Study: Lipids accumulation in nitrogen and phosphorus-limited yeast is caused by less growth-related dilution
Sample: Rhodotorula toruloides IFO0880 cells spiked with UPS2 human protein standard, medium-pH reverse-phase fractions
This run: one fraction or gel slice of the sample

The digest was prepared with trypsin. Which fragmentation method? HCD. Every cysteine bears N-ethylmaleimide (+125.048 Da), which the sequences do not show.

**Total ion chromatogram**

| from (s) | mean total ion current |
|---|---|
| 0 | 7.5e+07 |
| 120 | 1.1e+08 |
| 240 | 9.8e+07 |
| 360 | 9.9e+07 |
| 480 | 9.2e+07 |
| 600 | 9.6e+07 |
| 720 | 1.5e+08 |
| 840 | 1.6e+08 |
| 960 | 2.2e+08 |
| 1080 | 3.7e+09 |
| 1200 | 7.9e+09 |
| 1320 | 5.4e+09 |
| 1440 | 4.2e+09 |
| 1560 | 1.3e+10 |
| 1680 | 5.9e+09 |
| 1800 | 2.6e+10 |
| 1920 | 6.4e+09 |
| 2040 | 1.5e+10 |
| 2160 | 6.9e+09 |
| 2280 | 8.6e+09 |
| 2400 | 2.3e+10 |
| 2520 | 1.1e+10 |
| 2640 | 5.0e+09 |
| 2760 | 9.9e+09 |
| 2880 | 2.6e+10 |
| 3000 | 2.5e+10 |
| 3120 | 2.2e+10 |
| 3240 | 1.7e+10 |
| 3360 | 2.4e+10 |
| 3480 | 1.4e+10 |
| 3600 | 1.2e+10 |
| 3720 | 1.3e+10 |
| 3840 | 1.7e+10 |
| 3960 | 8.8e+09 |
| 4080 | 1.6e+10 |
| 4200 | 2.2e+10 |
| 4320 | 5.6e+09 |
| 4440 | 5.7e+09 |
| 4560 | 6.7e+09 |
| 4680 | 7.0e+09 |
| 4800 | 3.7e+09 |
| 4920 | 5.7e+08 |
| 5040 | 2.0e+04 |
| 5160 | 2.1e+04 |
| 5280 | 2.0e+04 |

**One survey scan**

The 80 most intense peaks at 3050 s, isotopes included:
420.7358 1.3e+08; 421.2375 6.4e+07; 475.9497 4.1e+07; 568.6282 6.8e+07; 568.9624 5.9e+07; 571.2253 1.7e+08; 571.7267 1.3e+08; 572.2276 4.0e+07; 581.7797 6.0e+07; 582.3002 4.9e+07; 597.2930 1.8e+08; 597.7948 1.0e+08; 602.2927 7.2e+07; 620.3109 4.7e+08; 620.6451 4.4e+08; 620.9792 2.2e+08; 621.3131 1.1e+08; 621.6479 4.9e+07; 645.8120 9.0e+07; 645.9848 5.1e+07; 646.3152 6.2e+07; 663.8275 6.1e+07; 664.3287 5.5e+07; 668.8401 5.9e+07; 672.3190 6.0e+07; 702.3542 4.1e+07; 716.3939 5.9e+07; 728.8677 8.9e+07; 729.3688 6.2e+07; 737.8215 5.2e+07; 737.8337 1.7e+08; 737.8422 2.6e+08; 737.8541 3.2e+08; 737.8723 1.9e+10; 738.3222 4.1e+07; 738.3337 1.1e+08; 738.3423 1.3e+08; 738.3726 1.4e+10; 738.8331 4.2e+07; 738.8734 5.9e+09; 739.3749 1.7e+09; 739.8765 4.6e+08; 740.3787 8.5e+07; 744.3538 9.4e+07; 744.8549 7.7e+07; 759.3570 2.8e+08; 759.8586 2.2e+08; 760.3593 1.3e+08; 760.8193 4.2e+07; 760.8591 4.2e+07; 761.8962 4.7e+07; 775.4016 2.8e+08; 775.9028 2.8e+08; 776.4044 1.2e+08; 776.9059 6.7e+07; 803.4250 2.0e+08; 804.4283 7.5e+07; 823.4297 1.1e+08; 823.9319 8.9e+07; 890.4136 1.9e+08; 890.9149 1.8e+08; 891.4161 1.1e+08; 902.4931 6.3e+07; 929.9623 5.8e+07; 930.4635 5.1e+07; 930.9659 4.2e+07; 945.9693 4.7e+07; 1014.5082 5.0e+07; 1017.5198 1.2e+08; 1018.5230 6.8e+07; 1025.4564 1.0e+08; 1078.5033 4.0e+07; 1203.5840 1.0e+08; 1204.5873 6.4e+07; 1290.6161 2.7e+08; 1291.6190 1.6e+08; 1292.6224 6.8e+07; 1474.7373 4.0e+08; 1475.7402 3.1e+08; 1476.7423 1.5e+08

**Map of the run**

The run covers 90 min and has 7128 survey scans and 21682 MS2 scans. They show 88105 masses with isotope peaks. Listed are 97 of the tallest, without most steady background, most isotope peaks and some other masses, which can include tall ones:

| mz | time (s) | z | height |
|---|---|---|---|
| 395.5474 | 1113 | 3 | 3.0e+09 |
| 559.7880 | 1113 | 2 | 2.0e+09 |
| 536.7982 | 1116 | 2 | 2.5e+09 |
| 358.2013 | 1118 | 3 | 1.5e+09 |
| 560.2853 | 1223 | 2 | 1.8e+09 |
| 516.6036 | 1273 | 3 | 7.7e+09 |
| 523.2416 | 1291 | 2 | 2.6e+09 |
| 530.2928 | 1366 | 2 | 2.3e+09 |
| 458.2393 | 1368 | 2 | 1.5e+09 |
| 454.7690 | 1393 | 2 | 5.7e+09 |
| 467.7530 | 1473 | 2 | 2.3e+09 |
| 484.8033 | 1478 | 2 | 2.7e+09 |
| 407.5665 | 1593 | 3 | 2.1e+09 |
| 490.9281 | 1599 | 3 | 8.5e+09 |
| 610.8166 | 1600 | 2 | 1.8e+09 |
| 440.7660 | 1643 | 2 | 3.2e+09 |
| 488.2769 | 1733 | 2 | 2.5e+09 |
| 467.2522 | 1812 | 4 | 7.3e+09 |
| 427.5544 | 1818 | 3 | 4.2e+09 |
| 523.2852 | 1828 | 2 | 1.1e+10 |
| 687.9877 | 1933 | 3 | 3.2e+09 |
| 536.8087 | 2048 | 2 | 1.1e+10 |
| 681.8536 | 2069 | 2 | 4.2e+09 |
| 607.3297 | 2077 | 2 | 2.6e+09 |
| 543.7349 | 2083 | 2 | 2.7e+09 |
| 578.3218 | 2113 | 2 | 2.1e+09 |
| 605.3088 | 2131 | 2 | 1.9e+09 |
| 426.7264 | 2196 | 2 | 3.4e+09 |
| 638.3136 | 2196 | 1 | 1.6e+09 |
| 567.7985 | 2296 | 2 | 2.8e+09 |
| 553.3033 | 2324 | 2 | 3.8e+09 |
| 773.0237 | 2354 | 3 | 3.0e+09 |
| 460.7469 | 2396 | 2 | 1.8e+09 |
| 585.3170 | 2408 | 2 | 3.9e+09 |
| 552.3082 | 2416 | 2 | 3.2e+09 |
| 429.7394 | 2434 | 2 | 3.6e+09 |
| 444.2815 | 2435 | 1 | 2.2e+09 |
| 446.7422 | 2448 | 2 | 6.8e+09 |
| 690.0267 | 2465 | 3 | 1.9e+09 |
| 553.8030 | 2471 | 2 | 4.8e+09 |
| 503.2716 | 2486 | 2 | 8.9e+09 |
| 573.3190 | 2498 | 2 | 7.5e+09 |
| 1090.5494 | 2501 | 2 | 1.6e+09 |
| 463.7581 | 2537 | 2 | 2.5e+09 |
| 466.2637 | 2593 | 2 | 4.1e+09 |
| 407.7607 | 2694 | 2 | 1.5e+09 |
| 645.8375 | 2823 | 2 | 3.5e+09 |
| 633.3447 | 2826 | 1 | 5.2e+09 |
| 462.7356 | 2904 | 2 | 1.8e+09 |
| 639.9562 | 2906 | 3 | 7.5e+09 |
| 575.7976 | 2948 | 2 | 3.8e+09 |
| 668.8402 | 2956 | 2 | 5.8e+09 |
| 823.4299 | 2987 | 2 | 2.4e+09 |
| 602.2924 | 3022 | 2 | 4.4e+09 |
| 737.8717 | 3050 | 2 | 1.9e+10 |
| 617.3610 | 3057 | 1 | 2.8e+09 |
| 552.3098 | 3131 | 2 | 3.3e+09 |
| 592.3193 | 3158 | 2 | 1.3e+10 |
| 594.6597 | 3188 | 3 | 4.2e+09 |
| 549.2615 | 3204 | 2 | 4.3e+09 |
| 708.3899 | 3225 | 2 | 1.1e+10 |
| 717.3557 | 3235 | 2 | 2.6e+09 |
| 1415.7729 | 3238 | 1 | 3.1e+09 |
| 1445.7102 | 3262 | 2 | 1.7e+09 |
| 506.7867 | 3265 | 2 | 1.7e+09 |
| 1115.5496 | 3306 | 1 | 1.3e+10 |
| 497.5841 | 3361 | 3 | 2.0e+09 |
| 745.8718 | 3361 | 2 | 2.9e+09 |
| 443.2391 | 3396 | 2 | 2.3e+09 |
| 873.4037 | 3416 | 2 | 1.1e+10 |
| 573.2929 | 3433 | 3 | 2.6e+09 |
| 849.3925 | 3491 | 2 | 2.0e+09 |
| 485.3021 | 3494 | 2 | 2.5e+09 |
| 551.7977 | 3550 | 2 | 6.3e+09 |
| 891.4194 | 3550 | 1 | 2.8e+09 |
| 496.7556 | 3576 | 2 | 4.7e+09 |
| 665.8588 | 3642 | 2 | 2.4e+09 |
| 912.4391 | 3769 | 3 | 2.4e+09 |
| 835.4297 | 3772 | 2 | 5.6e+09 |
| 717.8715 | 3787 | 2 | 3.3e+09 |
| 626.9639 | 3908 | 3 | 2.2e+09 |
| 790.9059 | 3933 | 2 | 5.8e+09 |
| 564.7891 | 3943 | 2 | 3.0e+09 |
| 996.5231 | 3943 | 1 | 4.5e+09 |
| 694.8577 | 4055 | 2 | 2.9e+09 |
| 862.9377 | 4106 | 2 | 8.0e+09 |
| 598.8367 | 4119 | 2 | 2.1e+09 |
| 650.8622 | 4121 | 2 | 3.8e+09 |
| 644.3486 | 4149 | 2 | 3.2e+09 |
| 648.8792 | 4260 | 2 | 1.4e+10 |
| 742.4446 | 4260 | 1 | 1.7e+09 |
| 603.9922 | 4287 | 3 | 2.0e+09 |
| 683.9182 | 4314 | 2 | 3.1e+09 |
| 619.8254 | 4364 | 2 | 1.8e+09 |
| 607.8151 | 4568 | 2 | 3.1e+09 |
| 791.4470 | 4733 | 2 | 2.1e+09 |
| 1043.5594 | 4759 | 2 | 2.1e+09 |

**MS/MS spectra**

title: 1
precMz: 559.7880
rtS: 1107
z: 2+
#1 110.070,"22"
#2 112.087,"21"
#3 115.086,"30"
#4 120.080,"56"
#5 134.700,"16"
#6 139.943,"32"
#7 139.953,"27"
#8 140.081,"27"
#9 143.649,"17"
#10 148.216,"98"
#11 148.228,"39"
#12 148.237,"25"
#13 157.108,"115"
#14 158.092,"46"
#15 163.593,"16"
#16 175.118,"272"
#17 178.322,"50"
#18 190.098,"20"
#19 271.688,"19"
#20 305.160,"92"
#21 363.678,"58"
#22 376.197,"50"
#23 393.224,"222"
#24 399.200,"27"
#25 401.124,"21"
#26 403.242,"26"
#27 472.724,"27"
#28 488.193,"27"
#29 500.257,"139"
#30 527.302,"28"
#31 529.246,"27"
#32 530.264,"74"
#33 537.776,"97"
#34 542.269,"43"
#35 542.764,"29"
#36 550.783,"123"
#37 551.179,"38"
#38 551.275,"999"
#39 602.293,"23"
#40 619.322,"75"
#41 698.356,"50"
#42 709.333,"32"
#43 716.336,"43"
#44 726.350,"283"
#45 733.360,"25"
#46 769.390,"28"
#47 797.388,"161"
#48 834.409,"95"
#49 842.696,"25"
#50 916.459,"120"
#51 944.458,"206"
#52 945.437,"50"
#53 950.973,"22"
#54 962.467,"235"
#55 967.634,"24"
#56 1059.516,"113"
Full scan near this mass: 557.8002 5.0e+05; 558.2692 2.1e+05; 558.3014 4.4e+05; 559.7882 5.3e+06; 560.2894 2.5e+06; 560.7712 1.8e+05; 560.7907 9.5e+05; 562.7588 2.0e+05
Interpreted peaks:
112.087,imm(R-17)
120.080,imm(F)
157.108,y1-18
158.092,y1-17
175.118,y1
305.160,y2-17
363.678,b6(2+)
376.197,y3-17
393.224,y3
399.200,b7(2+)
500.257,b4
550.783,parent-18(2+)
551.275,parent-17(2+)
602.293,y5-17
619.322,y5
698.356,a6
709.333,b6-17
716.336,y6-17
726.350,b6
733.360,y6
769.390,a7
797.388,b7
834.409,y7
916.459,a8
944.458,b8
945.437,y8-17
962.467,y8
Peptide: RQTNPEAFR
Estimated probability: 0.99
Source protein: Putative GGC1-protein of the mitochondrial carrier family (AAT19DRAFT_13757, A0A061BIG1)

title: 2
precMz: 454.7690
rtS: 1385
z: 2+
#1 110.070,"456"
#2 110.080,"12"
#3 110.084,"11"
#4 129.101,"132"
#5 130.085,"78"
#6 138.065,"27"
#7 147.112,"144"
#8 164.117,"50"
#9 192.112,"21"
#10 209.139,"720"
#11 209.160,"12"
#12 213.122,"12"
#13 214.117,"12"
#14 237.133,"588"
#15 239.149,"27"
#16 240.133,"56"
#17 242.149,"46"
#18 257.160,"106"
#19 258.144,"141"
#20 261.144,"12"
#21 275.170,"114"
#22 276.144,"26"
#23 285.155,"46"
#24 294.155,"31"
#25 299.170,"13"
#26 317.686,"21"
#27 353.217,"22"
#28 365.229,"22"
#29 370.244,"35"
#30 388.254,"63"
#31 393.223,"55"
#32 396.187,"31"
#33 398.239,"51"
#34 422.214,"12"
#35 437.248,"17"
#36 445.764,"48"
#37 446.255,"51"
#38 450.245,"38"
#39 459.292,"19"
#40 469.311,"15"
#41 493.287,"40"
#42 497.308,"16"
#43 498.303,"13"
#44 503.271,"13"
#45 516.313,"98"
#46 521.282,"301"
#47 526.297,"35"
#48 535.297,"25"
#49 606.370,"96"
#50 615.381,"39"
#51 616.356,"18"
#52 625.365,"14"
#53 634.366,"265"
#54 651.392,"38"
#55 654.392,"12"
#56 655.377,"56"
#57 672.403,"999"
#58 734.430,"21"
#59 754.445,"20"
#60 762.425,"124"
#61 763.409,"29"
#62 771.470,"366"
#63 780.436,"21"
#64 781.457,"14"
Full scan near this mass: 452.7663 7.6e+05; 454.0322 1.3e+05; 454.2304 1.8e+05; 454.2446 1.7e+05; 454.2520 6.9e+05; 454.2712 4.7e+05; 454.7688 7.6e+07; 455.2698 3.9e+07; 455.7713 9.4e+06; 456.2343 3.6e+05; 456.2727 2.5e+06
Interpreted peaks:
110.070,imm(H)
129.101,y1-18
130.085,y1-17
147.112,y1
209.139,a2
214.117,int GVG
237.133,b2
242.149,int LQ
257.160,y2-18
258.144,y2-17
261.144,b6(2+)
275.170,y2
276.144,b3-18
285.155,int GVGA
294.155,b3
317.686,b7(2+)
365.229,a4
370.244,y3-18
388.254,y3
393.223,b4
445.764,parent-18(2+)
446.255,parent-17(2+)
450.245,b5
459.292,y4
493.287,a6
503.271,b6-18
516.313,y5
521.282,b6
606.370,a7
615.381,y6
616.356,b7-18
634.366,b7
655.377,y7-17
672.403,y7
734.430,a8
754.445,y8-17
762.425,b8
771.470,y8
Peptide: HVGVGALQK
Estimated probability: 0.99
Source protein: BY PROTMAP: gi|472581449|gb|EMS19183.1| 40S ribosomal protein s19 [Rhodosporidium toruloides NP11] gi|647397100|emb|CDR39868.1| RHTO0S04e11188g1_1 [Rhodosporidium toruloides] (FGENESH: predicted gene_8.452, A0A0K3CNI1)

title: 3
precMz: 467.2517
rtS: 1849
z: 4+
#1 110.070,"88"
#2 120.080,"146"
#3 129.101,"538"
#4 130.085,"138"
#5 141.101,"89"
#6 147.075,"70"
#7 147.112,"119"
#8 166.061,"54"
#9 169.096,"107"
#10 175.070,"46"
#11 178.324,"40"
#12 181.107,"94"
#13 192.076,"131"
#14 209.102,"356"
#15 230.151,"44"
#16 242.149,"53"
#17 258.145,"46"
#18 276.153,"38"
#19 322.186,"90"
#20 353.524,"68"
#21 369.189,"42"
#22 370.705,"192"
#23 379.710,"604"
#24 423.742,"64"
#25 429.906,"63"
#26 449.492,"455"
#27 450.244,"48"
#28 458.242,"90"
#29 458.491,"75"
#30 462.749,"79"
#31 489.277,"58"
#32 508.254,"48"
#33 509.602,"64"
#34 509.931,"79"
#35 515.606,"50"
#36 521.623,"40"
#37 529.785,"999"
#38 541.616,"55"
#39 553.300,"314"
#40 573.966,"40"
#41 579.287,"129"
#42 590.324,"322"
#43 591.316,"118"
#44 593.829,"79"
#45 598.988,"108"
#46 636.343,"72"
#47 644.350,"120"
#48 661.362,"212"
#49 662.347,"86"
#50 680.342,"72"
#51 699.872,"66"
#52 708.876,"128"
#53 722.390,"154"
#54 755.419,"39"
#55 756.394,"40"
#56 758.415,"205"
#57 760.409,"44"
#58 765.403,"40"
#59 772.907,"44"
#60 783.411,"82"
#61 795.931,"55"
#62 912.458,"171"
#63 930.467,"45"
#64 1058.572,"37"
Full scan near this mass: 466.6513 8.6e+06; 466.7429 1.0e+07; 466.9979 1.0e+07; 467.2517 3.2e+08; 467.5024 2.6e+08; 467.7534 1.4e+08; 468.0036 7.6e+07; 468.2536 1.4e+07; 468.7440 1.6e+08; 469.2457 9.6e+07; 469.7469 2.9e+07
Interpreted peaks:
110.070,imm(H)
120.080,imm(F)
129.101,y1-18
130.085,y1-17
141.101,int PA-28
147.112,y1
169.096,int PA
181.107,a2
209.102,b2
230.151,int TK
242.149,int LQ
258.145,y2-18
276.153,y2
322.186,b3
353.524,y9(3+)
369.189,int PDR
423.742,y7(2+)
429.906,y11(3+)
449.492,y15(4+)
450.244,b4
458.242,b12(3+)
462.749,parent-18(4+)
508.254,int HLQE
515.606,y13(3+)
529.785,y9(2+)
553.300,y14(3+)
573.966,b15(3+)
579.287,b5
591.316,y5
593.829,y10(2+)
598.988,y15(3+)
636.343,int PDRVPA
644.350,y11(2+)
680.342,b6
699.872,y12-18(2+)
708.876,y12(2+)
722.390,b13(2+)
772.907,y13(2+)
795.931,b14(2+)
1058.572,y9
Peptide: AHLQETKPDRVPAFEK
Estimated probability: 0.99
Source protein: Translationally-controlled tumor protein homolog (FGENESH: predicted gene_1.141, A0A0K3C766)

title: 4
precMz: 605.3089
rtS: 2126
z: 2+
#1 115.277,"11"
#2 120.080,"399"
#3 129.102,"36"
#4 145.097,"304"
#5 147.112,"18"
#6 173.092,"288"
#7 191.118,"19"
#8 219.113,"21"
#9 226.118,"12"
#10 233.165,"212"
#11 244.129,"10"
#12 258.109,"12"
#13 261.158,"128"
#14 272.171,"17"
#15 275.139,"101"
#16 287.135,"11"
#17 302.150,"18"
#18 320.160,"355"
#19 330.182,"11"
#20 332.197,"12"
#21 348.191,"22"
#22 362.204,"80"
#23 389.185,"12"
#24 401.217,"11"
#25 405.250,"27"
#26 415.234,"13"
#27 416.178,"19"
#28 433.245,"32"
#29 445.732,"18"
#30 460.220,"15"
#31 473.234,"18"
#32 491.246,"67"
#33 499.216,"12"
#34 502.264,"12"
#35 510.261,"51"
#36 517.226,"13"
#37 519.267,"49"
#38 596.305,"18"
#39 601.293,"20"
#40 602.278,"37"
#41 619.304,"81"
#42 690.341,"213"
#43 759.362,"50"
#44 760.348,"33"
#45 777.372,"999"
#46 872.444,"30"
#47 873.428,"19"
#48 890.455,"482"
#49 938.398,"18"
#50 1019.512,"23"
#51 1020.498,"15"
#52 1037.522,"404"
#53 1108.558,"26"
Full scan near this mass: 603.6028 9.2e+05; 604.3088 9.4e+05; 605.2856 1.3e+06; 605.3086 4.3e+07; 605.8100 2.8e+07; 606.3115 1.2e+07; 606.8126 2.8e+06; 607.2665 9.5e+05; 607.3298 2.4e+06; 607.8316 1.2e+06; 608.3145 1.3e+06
Interpreted peaks:
120.080,imm(F)
129.102,y1-18
145.097,a2
147.112,y1
173.092,b2
191.118,int AF-28
219.113,int AF
244.129,y2-17
258.109,int QE
261.158,y2
287.135,int SAQ
302.150,b3-18
320.160,b3
330.182,int FLS-18
332.197,int AFL
348.191,int FLS
362.204,y3
405.250,a4
415.234,b4-18
416.178,int SAQE
433.245,b4
445.732,y8(2+)
473.234,y4-18
491.246,y4
502.264,b5-18
510.261,y9-18(2+)
519.267,y9(2+)
596.305,parent-18(2+)
601.293,y5-18
602.278,y5-17
619.304,y5
690.341,y6
759.362,y7-18
760.348,y7-17
777.372,y7
872.444,y8-18
873.428,y8-17
890.455,y8
1019.512,y9-18
1020.498,y9-17
1037.522,y9
1108.558,y10
Peptide: TAFLSAQETNK
Estimated probability: 0.99
Source protein: BY PROTMAP: gi|472587195|gb|EMS24694.1| ran-specific GTPase-activating protein [Rhodosporidium toruloides NP11] gi|647394618|emb|CDR35850.1| RHTO0S01e08548g1_1 [Rhodosporidium toruloides] (FGENESH: predicted gene_2.494, A0A0K3C708)

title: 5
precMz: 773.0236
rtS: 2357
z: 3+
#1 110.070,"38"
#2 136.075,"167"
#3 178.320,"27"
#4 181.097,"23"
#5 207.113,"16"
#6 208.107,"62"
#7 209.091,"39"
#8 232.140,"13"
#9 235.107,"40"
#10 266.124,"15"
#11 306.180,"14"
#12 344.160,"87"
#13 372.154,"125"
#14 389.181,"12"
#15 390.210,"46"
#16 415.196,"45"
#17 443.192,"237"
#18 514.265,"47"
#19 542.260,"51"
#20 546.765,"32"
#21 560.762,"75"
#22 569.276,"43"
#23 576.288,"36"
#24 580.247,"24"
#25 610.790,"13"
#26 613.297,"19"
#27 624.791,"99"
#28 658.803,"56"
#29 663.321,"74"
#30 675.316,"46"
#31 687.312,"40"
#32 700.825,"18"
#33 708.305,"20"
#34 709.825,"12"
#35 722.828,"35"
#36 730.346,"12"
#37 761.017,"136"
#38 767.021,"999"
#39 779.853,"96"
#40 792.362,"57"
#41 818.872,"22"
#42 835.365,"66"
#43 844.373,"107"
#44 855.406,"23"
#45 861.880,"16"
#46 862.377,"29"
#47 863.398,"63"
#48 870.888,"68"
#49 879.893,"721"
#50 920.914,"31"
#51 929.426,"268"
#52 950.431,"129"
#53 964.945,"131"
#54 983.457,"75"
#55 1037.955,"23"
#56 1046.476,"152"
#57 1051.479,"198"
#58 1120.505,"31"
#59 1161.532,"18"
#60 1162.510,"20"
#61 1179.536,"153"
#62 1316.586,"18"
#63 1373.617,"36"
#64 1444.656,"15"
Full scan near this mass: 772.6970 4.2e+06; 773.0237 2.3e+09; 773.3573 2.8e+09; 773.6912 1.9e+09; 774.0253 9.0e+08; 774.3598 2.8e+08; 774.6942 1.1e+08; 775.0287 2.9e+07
Interpreted peaks:
110.070,imm(H)
136.075,imm(Y)
207.113,int YA-28
208.107,b2-18
209.091,b2-17
232.140,y2
235.107,int YA
266.124,int HQ
372.154,b3-17
389.181,b3
390.210,y4
443.192,b4-17
542.260,b5-17
560.762,b11-18(2+)
576.288,y5
613.297,b6-17
624.791,b12-18(2+)
658.803,y12(2+)
663.321,y6
675.316,b13-18(2+)
687.312,y13(2+)
722.828,y14(2+)
767.021,parent-18(3+)
779.853,y15(2+)
792.362,y7
818.872,b16-18(2+)
835.365,y16-18(2+)
844.373,y16(2+)
855.406,b8-18
863.398,y8
870.888,y17-18(2+)
879.893,y17(2+)
920.914,y18-17(2+)
929.426,y18(2+)
950.431,y9
964.945,y19(2+)
983.457,b10-18
1037.955,y20-17(2+)
1046.476,y20(2+)
1051.479,y10
1120.505,b11-18
1161.532,y11-18
1162.510,y11-17
1179.536,y11
1316.586,y12
1373.617,y13
1444.656,y14
Peptide: QPYAVAENAGHQTSAESWGTGR
Estimated probability: 0.99
Source protein: RHTO0S09e01420g1_1 (RHTO0S_09e01420g, A0A061B336)

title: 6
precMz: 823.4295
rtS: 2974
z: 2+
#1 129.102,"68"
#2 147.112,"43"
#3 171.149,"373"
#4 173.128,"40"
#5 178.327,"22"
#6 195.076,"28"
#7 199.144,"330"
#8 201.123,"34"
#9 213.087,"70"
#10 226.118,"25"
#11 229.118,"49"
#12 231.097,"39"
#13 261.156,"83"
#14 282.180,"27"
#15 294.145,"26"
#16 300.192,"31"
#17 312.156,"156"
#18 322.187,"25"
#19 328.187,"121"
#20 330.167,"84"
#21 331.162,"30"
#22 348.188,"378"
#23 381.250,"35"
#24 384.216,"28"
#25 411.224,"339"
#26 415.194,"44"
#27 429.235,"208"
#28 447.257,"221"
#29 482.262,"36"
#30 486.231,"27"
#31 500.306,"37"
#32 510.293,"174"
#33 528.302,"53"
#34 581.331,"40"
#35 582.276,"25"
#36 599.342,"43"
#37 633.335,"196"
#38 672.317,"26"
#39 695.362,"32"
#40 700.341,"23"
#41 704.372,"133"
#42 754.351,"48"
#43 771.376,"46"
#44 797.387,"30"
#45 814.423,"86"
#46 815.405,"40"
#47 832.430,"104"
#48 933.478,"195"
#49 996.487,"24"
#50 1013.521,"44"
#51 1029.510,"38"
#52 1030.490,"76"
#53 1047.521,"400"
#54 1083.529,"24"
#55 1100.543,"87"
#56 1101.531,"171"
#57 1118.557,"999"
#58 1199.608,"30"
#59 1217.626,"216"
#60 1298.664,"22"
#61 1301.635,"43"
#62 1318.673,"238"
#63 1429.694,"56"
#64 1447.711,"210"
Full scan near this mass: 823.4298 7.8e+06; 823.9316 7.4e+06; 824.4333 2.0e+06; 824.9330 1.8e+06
Interpreted peaks:
129.102,y1-18
147.112,y1
171.149,a2
173.128,int TV-28
199.144,b2
201.123,int TV
213.087,int ET-18
229.118,int VE
231.097,int ET
261.156,y2
300.192,a3
312.156,int VET-18
328.187,b3
330.167,int VET
331.162,y3-17
348.188,y3
411.224,b4-18
415.194,int ANTQ
429.235,b4
447.257,y4
500.306,a5
510.293,b5-18
528.302,b5
581.331,b6-18
599.342,b6
633.335,y5
704.372,y6
814.423,b8
815.405,y7-17
832.430,y7
933.478,y8
1013.521,b10
1029.510,y9-18
1030.490,y9-17
1047.521,y9
1100.543,y10-18
1101.531,y10-17
1118.557,y10
1199.608,b11
1217.626,y11
1298.664,b12
1318.673,y12
1429.694,y13-18
1447.711,y13
Peptide: VVETVANTQAWVSNK
Estimated probability: 0.99
Source protein: FGENESH: predicted gene_16.44 protein (FGENESH: predicted gene_16.44, A0A0K3CR26)

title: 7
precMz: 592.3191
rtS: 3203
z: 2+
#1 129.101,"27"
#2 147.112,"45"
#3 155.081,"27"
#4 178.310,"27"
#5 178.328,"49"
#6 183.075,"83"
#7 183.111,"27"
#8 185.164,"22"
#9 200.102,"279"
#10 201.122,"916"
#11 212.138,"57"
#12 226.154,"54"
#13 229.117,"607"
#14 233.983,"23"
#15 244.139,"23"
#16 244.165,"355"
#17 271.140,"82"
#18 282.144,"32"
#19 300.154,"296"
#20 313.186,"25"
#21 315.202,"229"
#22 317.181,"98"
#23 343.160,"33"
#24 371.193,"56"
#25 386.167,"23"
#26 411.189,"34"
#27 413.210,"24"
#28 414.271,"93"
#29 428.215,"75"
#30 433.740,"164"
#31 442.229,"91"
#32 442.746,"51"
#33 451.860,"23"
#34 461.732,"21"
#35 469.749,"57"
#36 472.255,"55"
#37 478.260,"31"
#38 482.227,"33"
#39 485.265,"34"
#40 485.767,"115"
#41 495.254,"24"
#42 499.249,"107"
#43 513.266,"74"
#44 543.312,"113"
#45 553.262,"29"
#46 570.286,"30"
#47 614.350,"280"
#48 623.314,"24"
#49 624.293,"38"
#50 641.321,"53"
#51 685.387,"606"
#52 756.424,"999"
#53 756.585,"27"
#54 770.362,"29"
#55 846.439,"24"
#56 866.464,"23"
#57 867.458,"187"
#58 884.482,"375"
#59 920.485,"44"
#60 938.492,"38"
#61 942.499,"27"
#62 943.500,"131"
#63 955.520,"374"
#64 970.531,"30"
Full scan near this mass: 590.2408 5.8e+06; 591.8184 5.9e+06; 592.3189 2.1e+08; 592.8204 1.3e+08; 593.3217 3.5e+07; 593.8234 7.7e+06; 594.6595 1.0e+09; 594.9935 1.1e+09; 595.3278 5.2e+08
Interpreted peaks:
129.101,y1-18
147.112,y1
200.102,int AQ
201.122,a2
226.154,y2-18
229.117,b2
244.165,y2
271.140,int AQA
282.144,b3-18
300.154,b3
313.186,int LAQ
315.202,y3
343.160,int AAAE
371.193,int AAEV
411.189,b4-17
414.271,y4
428.215,b4
433.740,y9-18(2+)
442.746,y9(2+)
469.749,y10-17(2+)
478.260,y10(2+)
482.227,b5-17
499.249,b5
543.312,y5
553.262,b6-17
570.286,b6
614.350,y6
623.314,b7-18
624.293,b7-17
641.321,b7
685.387,y7
756.424,y8
770.362,b8
866.464,y9-18
867.458,y9-17
884.482,y9
938.492,y10-17
955.520,y10
Peptide: DLAQAAAEVAPK
Estimated probability: 0.99
Source protein: malate dehydrogenase (FGENESH: predicted gene_15.109, A0A0K3CQJ5)

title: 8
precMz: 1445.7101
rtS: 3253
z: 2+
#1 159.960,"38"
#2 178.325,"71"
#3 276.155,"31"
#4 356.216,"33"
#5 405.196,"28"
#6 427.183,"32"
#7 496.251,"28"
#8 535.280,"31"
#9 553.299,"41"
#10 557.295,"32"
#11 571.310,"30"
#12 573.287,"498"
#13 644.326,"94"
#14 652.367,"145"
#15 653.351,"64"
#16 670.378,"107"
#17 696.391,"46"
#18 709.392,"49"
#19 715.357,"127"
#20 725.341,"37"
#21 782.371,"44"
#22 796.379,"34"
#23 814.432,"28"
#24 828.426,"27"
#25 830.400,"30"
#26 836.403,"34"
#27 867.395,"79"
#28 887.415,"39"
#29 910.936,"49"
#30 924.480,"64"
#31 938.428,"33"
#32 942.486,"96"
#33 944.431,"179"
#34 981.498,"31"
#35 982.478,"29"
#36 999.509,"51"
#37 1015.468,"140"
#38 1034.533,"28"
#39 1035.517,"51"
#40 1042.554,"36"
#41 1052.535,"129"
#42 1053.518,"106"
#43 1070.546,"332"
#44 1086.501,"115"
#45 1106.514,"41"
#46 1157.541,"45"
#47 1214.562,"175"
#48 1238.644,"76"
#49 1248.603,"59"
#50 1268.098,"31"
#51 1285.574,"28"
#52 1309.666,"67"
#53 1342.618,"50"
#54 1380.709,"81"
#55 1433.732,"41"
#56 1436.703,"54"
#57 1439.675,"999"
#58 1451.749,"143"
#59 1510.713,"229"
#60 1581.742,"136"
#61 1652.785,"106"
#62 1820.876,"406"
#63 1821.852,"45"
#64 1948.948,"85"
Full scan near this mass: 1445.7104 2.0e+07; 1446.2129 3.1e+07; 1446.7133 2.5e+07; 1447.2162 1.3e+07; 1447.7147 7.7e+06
Interpreted peaks:
276.155,y2
356.216,b3
405.196,y3
427.183,int PAEE
553.299,b5-18
571.310,b5
573.287,y5
644.326,y6
652.367,b6-18
653.351,b6-17
670.378,b6
709.392,b7-18
715.357,y7
782.371,y19-18(2+)
814.432,b8
830.400,y8
887.415,y9
910.936,y22(2+)
924.480,b10-18
942.486,b10
944.431,y10
981.498,b11-18
982.478,b11-17
999.509,b11
1015.468,y11
1042.554,a12
1052.535,b12-18
1053.518,b12-17
1070.546,b12
1086.501,y12
1157.541,y13
1214.562,y14
1238.644,b14
1268.098,y31(2+)
1309.666,b15
1342.618,y16
1380.709,b16
1433.732,b17-18
1436.703,parent-18(2+)
1439.675,y17
1451.749,b17
1510.713,y18
1581.742,y19
1652.785,y20
1820.876,y22
1948.948,y24
Peptide: ELLTNVGSGAGAPAAAAPGAGAAAGGDAAPAEEK
Estimated probability: 0.99
Source protein: 60S acidic ribosomal protein p1 (Rt10032_c08g3468, A0A511KGF2)

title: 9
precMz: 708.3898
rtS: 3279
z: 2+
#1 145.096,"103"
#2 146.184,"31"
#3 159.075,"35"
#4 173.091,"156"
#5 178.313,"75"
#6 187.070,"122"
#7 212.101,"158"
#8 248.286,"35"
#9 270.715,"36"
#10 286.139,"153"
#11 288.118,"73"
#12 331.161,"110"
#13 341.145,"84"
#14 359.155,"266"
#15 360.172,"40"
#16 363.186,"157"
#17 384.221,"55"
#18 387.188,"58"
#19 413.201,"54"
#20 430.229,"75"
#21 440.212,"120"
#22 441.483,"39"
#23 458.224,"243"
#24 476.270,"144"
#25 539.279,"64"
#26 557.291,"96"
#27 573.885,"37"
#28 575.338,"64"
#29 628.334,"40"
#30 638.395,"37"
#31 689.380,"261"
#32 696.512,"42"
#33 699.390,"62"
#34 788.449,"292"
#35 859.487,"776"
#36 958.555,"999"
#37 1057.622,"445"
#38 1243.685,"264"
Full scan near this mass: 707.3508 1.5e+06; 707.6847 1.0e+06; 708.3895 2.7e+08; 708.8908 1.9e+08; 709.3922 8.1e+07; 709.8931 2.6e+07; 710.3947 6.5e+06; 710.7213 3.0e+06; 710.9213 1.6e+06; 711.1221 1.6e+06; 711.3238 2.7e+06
Interpreted peaks:
145.096,a2
159.075,int TG
173.091,b2
187.070,int GE
212.101,b3-18
286.139,int GEV
288.118,int TGE
331.161,a4
341.145,b4-18
359.155,b4
363.186,y3
384.221,int VAVN
387.188,int TGEV
430.229,a5
440.212,b5-18
458.224,b5
476.270,y4
539.279,b6-18
557.291,b6
575.338,y5
628.334,b7
689.380,y6
699.390,parent-18(2+)
788.449,y7
859.487,y8
958.555,y9
1057.622,y10
1243.685,y12
Peptide: ATGEVVAVNVISEK
Estimated probability: 0.99
Source protein: 60S ribosomal protein L20 (FGENESH: predicted gene_13.173, A0A061BNJ5)

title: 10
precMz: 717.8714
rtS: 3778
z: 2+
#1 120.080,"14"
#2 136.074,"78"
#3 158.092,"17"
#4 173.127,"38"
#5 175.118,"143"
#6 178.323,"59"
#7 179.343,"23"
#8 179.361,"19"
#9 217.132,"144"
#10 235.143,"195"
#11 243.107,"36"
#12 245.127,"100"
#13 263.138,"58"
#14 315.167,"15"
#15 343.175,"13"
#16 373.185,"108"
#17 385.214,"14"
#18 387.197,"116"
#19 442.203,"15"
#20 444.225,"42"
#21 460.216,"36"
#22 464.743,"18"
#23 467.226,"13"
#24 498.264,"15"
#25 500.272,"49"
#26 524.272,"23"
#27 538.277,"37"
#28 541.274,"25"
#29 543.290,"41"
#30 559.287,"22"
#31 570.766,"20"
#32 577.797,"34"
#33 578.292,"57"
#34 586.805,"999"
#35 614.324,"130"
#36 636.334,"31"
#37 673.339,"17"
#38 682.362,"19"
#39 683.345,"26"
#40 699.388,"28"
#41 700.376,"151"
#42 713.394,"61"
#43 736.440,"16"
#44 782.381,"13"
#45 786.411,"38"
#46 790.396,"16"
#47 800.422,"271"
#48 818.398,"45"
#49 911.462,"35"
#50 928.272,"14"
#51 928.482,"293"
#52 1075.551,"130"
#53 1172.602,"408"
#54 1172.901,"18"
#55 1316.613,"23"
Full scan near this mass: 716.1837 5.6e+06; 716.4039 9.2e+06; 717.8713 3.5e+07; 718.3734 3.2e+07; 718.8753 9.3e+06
Interpreted peaks:
120.080,imm(F)
136.074,imm(Y)
158.092,y1-17
175.118,y1
235.143,a2
245.127,b2-18
263.138,b2
315.167,int QSV
373.185,int PFQ
387.197,y3
460.216,int PFQS
464.743,y8(2+)
538.277,y9(2+)
559.287,int PFQSV
577.797,y10-18(2+)
578.292,y10-17(2+)
586.805,y10(2+)
614.324,y5
636.334,y11(2+)
713.394,y6
800.422,y7
911.462,y8-17
928.482,y8
1075.551,y9
1172.602,y10
Peptide: YVPFQSVNLPDR
Estimated probability: 0.99
Source protein: 2-isopropylmalate synthase (FGENESH: predicted gene_7.356, A0A0K3CHY4)

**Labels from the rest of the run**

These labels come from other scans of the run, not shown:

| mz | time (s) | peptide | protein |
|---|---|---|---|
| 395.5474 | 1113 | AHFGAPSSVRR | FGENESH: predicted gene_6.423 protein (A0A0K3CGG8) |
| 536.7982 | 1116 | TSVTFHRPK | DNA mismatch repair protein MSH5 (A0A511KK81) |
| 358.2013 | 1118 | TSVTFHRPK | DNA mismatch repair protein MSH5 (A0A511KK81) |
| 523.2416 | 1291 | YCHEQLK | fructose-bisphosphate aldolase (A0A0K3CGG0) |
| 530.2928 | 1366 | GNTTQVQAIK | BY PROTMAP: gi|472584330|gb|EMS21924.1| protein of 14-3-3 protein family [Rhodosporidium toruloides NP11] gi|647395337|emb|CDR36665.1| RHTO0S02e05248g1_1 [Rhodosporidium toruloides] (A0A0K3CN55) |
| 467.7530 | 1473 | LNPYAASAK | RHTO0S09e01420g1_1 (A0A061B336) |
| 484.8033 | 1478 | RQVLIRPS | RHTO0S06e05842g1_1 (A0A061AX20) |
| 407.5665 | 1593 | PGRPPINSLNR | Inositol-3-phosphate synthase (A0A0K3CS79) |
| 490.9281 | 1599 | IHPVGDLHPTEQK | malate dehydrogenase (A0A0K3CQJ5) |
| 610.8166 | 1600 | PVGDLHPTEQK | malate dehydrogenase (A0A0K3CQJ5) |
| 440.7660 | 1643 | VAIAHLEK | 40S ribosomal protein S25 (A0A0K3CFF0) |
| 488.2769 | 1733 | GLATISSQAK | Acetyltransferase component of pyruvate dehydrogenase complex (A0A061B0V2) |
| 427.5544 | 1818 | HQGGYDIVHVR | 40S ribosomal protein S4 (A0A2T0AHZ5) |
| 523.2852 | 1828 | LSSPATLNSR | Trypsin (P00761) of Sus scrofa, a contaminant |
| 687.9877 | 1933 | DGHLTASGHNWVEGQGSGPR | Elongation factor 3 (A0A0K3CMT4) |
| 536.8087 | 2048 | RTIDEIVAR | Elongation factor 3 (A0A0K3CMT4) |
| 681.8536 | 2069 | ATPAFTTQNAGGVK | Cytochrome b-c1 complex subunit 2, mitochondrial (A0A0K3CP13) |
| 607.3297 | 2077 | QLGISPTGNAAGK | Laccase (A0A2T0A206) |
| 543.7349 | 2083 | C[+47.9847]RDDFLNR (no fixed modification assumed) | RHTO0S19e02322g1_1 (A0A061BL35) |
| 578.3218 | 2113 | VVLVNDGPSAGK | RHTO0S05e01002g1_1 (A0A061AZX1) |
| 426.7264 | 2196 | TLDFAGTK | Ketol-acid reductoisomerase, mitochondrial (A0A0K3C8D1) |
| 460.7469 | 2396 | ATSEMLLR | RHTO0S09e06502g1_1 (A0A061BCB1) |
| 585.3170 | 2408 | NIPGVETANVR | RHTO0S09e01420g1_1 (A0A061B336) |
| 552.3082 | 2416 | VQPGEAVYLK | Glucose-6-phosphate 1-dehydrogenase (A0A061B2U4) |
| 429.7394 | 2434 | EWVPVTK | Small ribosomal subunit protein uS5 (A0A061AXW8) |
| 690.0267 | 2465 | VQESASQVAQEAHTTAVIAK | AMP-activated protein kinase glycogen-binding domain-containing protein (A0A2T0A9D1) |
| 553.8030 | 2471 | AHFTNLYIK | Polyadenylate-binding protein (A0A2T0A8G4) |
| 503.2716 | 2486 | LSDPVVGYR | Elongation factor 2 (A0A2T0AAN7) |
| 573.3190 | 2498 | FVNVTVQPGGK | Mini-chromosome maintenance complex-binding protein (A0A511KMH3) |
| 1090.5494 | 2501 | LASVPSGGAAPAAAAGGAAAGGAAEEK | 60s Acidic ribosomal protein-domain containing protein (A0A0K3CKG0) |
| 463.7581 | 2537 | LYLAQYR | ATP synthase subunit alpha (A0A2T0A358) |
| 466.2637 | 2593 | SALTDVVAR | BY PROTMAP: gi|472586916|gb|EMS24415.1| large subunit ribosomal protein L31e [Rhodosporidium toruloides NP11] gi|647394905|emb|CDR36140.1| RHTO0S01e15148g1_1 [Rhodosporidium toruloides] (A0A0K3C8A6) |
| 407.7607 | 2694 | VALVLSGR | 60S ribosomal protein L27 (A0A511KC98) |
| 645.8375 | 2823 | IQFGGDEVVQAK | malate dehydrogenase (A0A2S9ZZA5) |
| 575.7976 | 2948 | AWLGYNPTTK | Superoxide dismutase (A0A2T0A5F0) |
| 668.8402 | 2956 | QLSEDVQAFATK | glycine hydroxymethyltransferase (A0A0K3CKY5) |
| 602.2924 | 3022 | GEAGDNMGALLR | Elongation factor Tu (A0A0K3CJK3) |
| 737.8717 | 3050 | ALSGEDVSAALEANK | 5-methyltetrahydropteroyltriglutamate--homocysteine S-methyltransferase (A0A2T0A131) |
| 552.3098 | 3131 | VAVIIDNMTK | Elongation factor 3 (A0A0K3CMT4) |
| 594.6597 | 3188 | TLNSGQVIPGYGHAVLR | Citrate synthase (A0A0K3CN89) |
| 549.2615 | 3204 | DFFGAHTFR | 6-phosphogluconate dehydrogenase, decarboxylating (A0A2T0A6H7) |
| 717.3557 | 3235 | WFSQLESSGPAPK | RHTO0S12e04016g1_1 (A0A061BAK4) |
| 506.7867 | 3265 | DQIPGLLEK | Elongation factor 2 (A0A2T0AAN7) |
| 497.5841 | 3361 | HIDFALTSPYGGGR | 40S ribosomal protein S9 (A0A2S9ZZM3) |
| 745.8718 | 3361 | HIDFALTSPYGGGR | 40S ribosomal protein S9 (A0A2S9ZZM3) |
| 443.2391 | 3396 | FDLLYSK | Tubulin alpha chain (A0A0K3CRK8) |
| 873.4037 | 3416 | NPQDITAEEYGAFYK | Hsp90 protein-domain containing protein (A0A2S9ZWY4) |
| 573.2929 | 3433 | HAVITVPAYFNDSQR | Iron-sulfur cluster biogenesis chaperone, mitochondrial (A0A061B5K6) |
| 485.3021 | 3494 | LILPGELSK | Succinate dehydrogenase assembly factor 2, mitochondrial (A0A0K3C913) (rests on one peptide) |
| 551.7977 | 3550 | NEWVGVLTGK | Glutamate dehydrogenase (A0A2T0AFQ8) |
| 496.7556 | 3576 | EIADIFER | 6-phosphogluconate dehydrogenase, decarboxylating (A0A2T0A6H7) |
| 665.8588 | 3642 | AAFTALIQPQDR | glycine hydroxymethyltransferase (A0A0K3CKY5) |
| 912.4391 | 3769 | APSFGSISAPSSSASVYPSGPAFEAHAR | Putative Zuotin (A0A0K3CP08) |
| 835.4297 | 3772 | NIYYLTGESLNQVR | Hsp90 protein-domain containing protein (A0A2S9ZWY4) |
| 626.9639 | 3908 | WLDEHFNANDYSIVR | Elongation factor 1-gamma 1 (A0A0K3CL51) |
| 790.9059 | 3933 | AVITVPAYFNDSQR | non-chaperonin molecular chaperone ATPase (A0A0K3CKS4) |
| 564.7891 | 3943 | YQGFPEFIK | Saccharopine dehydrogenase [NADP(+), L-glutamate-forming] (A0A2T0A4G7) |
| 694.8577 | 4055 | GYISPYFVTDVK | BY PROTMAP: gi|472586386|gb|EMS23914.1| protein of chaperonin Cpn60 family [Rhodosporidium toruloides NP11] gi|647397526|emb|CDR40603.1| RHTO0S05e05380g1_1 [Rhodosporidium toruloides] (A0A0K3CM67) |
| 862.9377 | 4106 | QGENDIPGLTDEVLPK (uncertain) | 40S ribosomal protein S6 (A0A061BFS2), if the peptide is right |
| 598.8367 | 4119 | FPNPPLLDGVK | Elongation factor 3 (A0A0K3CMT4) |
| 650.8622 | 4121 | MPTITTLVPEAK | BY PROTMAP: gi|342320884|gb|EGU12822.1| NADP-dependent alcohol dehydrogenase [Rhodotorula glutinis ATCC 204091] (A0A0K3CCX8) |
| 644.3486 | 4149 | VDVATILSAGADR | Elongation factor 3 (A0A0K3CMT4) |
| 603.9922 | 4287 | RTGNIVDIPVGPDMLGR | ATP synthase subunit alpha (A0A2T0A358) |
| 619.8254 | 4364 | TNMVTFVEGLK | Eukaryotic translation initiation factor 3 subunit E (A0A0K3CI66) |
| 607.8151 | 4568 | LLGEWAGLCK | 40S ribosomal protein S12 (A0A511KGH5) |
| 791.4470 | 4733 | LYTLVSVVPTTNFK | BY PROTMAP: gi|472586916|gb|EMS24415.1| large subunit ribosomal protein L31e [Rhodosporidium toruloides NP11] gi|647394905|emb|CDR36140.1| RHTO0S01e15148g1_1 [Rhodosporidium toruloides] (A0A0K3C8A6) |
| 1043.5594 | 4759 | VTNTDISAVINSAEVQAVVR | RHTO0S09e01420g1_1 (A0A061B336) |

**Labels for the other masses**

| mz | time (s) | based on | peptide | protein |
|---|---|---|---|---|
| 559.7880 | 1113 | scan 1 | RQTNPEAFR | Putative GGC1-protein of the mitochondrial carrier family (A0A061BIG1) |
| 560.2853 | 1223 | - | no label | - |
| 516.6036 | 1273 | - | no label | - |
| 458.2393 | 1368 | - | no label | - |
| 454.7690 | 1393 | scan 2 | HVGVGALQK | BY PROTMAP: gi|472581449|gb|EMS19183.1| 40S ribosomal protein s19 [Rhodosporidium toruloides NP11] gi|647397100|emb|CDR39868.1| RHTO0S04e11188g1_1 [Rhodosporidium toruloides] (A0A0K3CNI1) |
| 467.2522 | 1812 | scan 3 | AHLQETKPDRVPAFEK | Translationally-controlled tumor protein homolog (A0A0K3C766) |
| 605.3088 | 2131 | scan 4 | TAFLSAQETNK | BY PROTMAP: gi|472587195|gb|EMS24694.1| ran-specific GTPase-activating protein [Rhodosporidium toruloides NP11] gi|647394618|emb|CDR35850.1| RHTO0S01e08548g1_1 [Rhodosporidium toruloides] (A0A0K3C708) |
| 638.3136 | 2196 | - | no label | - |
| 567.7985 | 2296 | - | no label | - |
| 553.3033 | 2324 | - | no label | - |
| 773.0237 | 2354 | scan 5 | QPYAVAENAGHQTSAESWGTGR | RHTO0S09e01420g1_1 (A0A061B336) |
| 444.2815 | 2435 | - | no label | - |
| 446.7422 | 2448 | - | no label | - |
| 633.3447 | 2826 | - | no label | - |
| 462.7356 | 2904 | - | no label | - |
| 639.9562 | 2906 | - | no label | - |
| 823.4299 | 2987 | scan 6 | VVETVANTQAWVSNK | FGENESH: predicted gene_16.44 protein (A0A0K3CR26) |
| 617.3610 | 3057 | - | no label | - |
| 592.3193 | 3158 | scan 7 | DLAQAAAEVAPK | malate dehydrogenase (A0A0K3CQJ5) |
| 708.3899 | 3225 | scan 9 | ATGEVVAVNVISEK | 60S ribosomal protein L20 (A0A061BNJ5) |
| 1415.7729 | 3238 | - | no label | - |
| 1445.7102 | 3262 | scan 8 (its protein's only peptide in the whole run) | ELLTNVGSGAGAPAAAAPGAGAAAGGDAAPAEEK | 60S acidic ribosomal protein p1 (A0A511KGF2) (rests on one peptide) |
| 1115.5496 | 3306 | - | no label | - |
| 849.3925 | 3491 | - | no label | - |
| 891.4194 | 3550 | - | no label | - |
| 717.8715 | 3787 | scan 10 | YVPFQSVNLPDR | 2-isopropylmalate synthase (A0A0K3CHY4) |
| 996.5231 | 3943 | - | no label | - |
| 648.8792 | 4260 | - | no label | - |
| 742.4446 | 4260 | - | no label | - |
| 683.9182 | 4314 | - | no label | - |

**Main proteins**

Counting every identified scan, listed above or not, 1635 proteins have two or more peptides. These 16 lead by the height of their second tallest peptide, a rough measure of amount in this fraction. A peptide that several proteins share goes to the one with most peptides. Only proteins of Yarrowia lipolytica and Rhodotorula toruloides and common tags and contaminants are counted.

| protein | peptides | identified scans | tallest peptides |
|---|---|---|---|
| malate dehydrogenase (FGENESH: predicted gene_15.109, A0A0K3CQJ5) | 23 | 57 | 1.3e+10 8.5e+09 1.8e+09 |
| Hsp90 protein-domain containing protein (AAT19DRAFT_11492, A0A2S9ZWY4) | 23 | 74 | 1.1e+10 5.6e+09 3.9e+08 |
| 6-phosphogluconate dehydrogenase, decarboxylating (AAT19DRAFT_15167, A0A2T0A6H7) | 20 | 50 | 4.7e+09 4.3e+09 5.7e+08 |
| Elongation factor 3 (FGENESH: predicted gene_12.28, A0A0K3CMT4) | 37 | 132 | 1.1e+10 3.3e+09 3.2e+09 |
| RHTO0S09e01420g1_1 (RHTO0S_09e01420g, A0A061B336) | 16 | 57 | 3.9e+09 3.0e+09 2.3e+09 |
| glycine hydroxymethyltransferase (FGENESH: predicted gene_10.321, A0A0K3CKY5) | 11 | 21 | 5.8e+09 2.4e+09 4.0e+08 |
| BY PROTMAP: gi|472586916|gb|EMS24415.1| large subunit ribosomal protein L31e [Rhodosporidium toruloides NP11] gi|647394905|emb|CDR36140.1| RHTO0S01e15148g1_1 [Rhodosporidium toruloides] (FGENESH: predicted gene_1.698, A0A0K3C8A6) | 4 | 8 | 4.1e+09 2.1e+09 4.0e+08 |
| ATP synthase subunit alpha (AAT19DRAFT_16359, A0A2T0A358) | 12 | 32 | 2.5e+09 2.0e+09 5.2e+08 |
| Elongation factor 2 (AAT19DRAFT_14093, A0A2T0AAN7) | 22 | 45 | 8.9e+09 1.8e+09 1.7e+09 |
| 5-methyltetrahydropteroyltriglutamate--homocysteine S-methyltransferase (AAT19DRAFT_9825, A0A2T0A131) | 28 | 73 | 1.9e+10 1.5e+09 9.2e+08 |
| Elongation factor 1-gamma 1 (FGENESH: predicted gene_11.40, A0A0K3CL51) | 13 | 53 | 2.2e+09 1.5e+09 2.6e+08 |
| Tubulin alpha chain (FGENESH: predicted gene_11.138, A0A0K3CRK8) | 10 | 42 | 2.3e+09 1.4e+09 4.4e+08 |
| 40S ribosomal protein S9 (AAT19DRAFT_10737, A0A2S9ZZM3) | 10 | 28 | 2.9e+09 1.2e+09 9.9e+07 |
| 60S ribosomal protein L27 (Rt10032_c04g2006, A0A511KC98) | 9 | 16 | 1.5e+09 1.2e+09 6.9e+08 |
| Cytosol aminopeptidase family, catalytic domain-domain containing protein (AAT19DRAFT_12096, A0A2T0AFA6) | 9 | 30 | 1.4e+09 1.1e+09 5.6e+08 |
| Iron-sulfur cluster biogenesis chaperone, mitochondrial (RHTO0S_10e00210g, A0A061B5K6) | 9 | 26 | 2.6e+09 1.1e+09 2.9e+08 |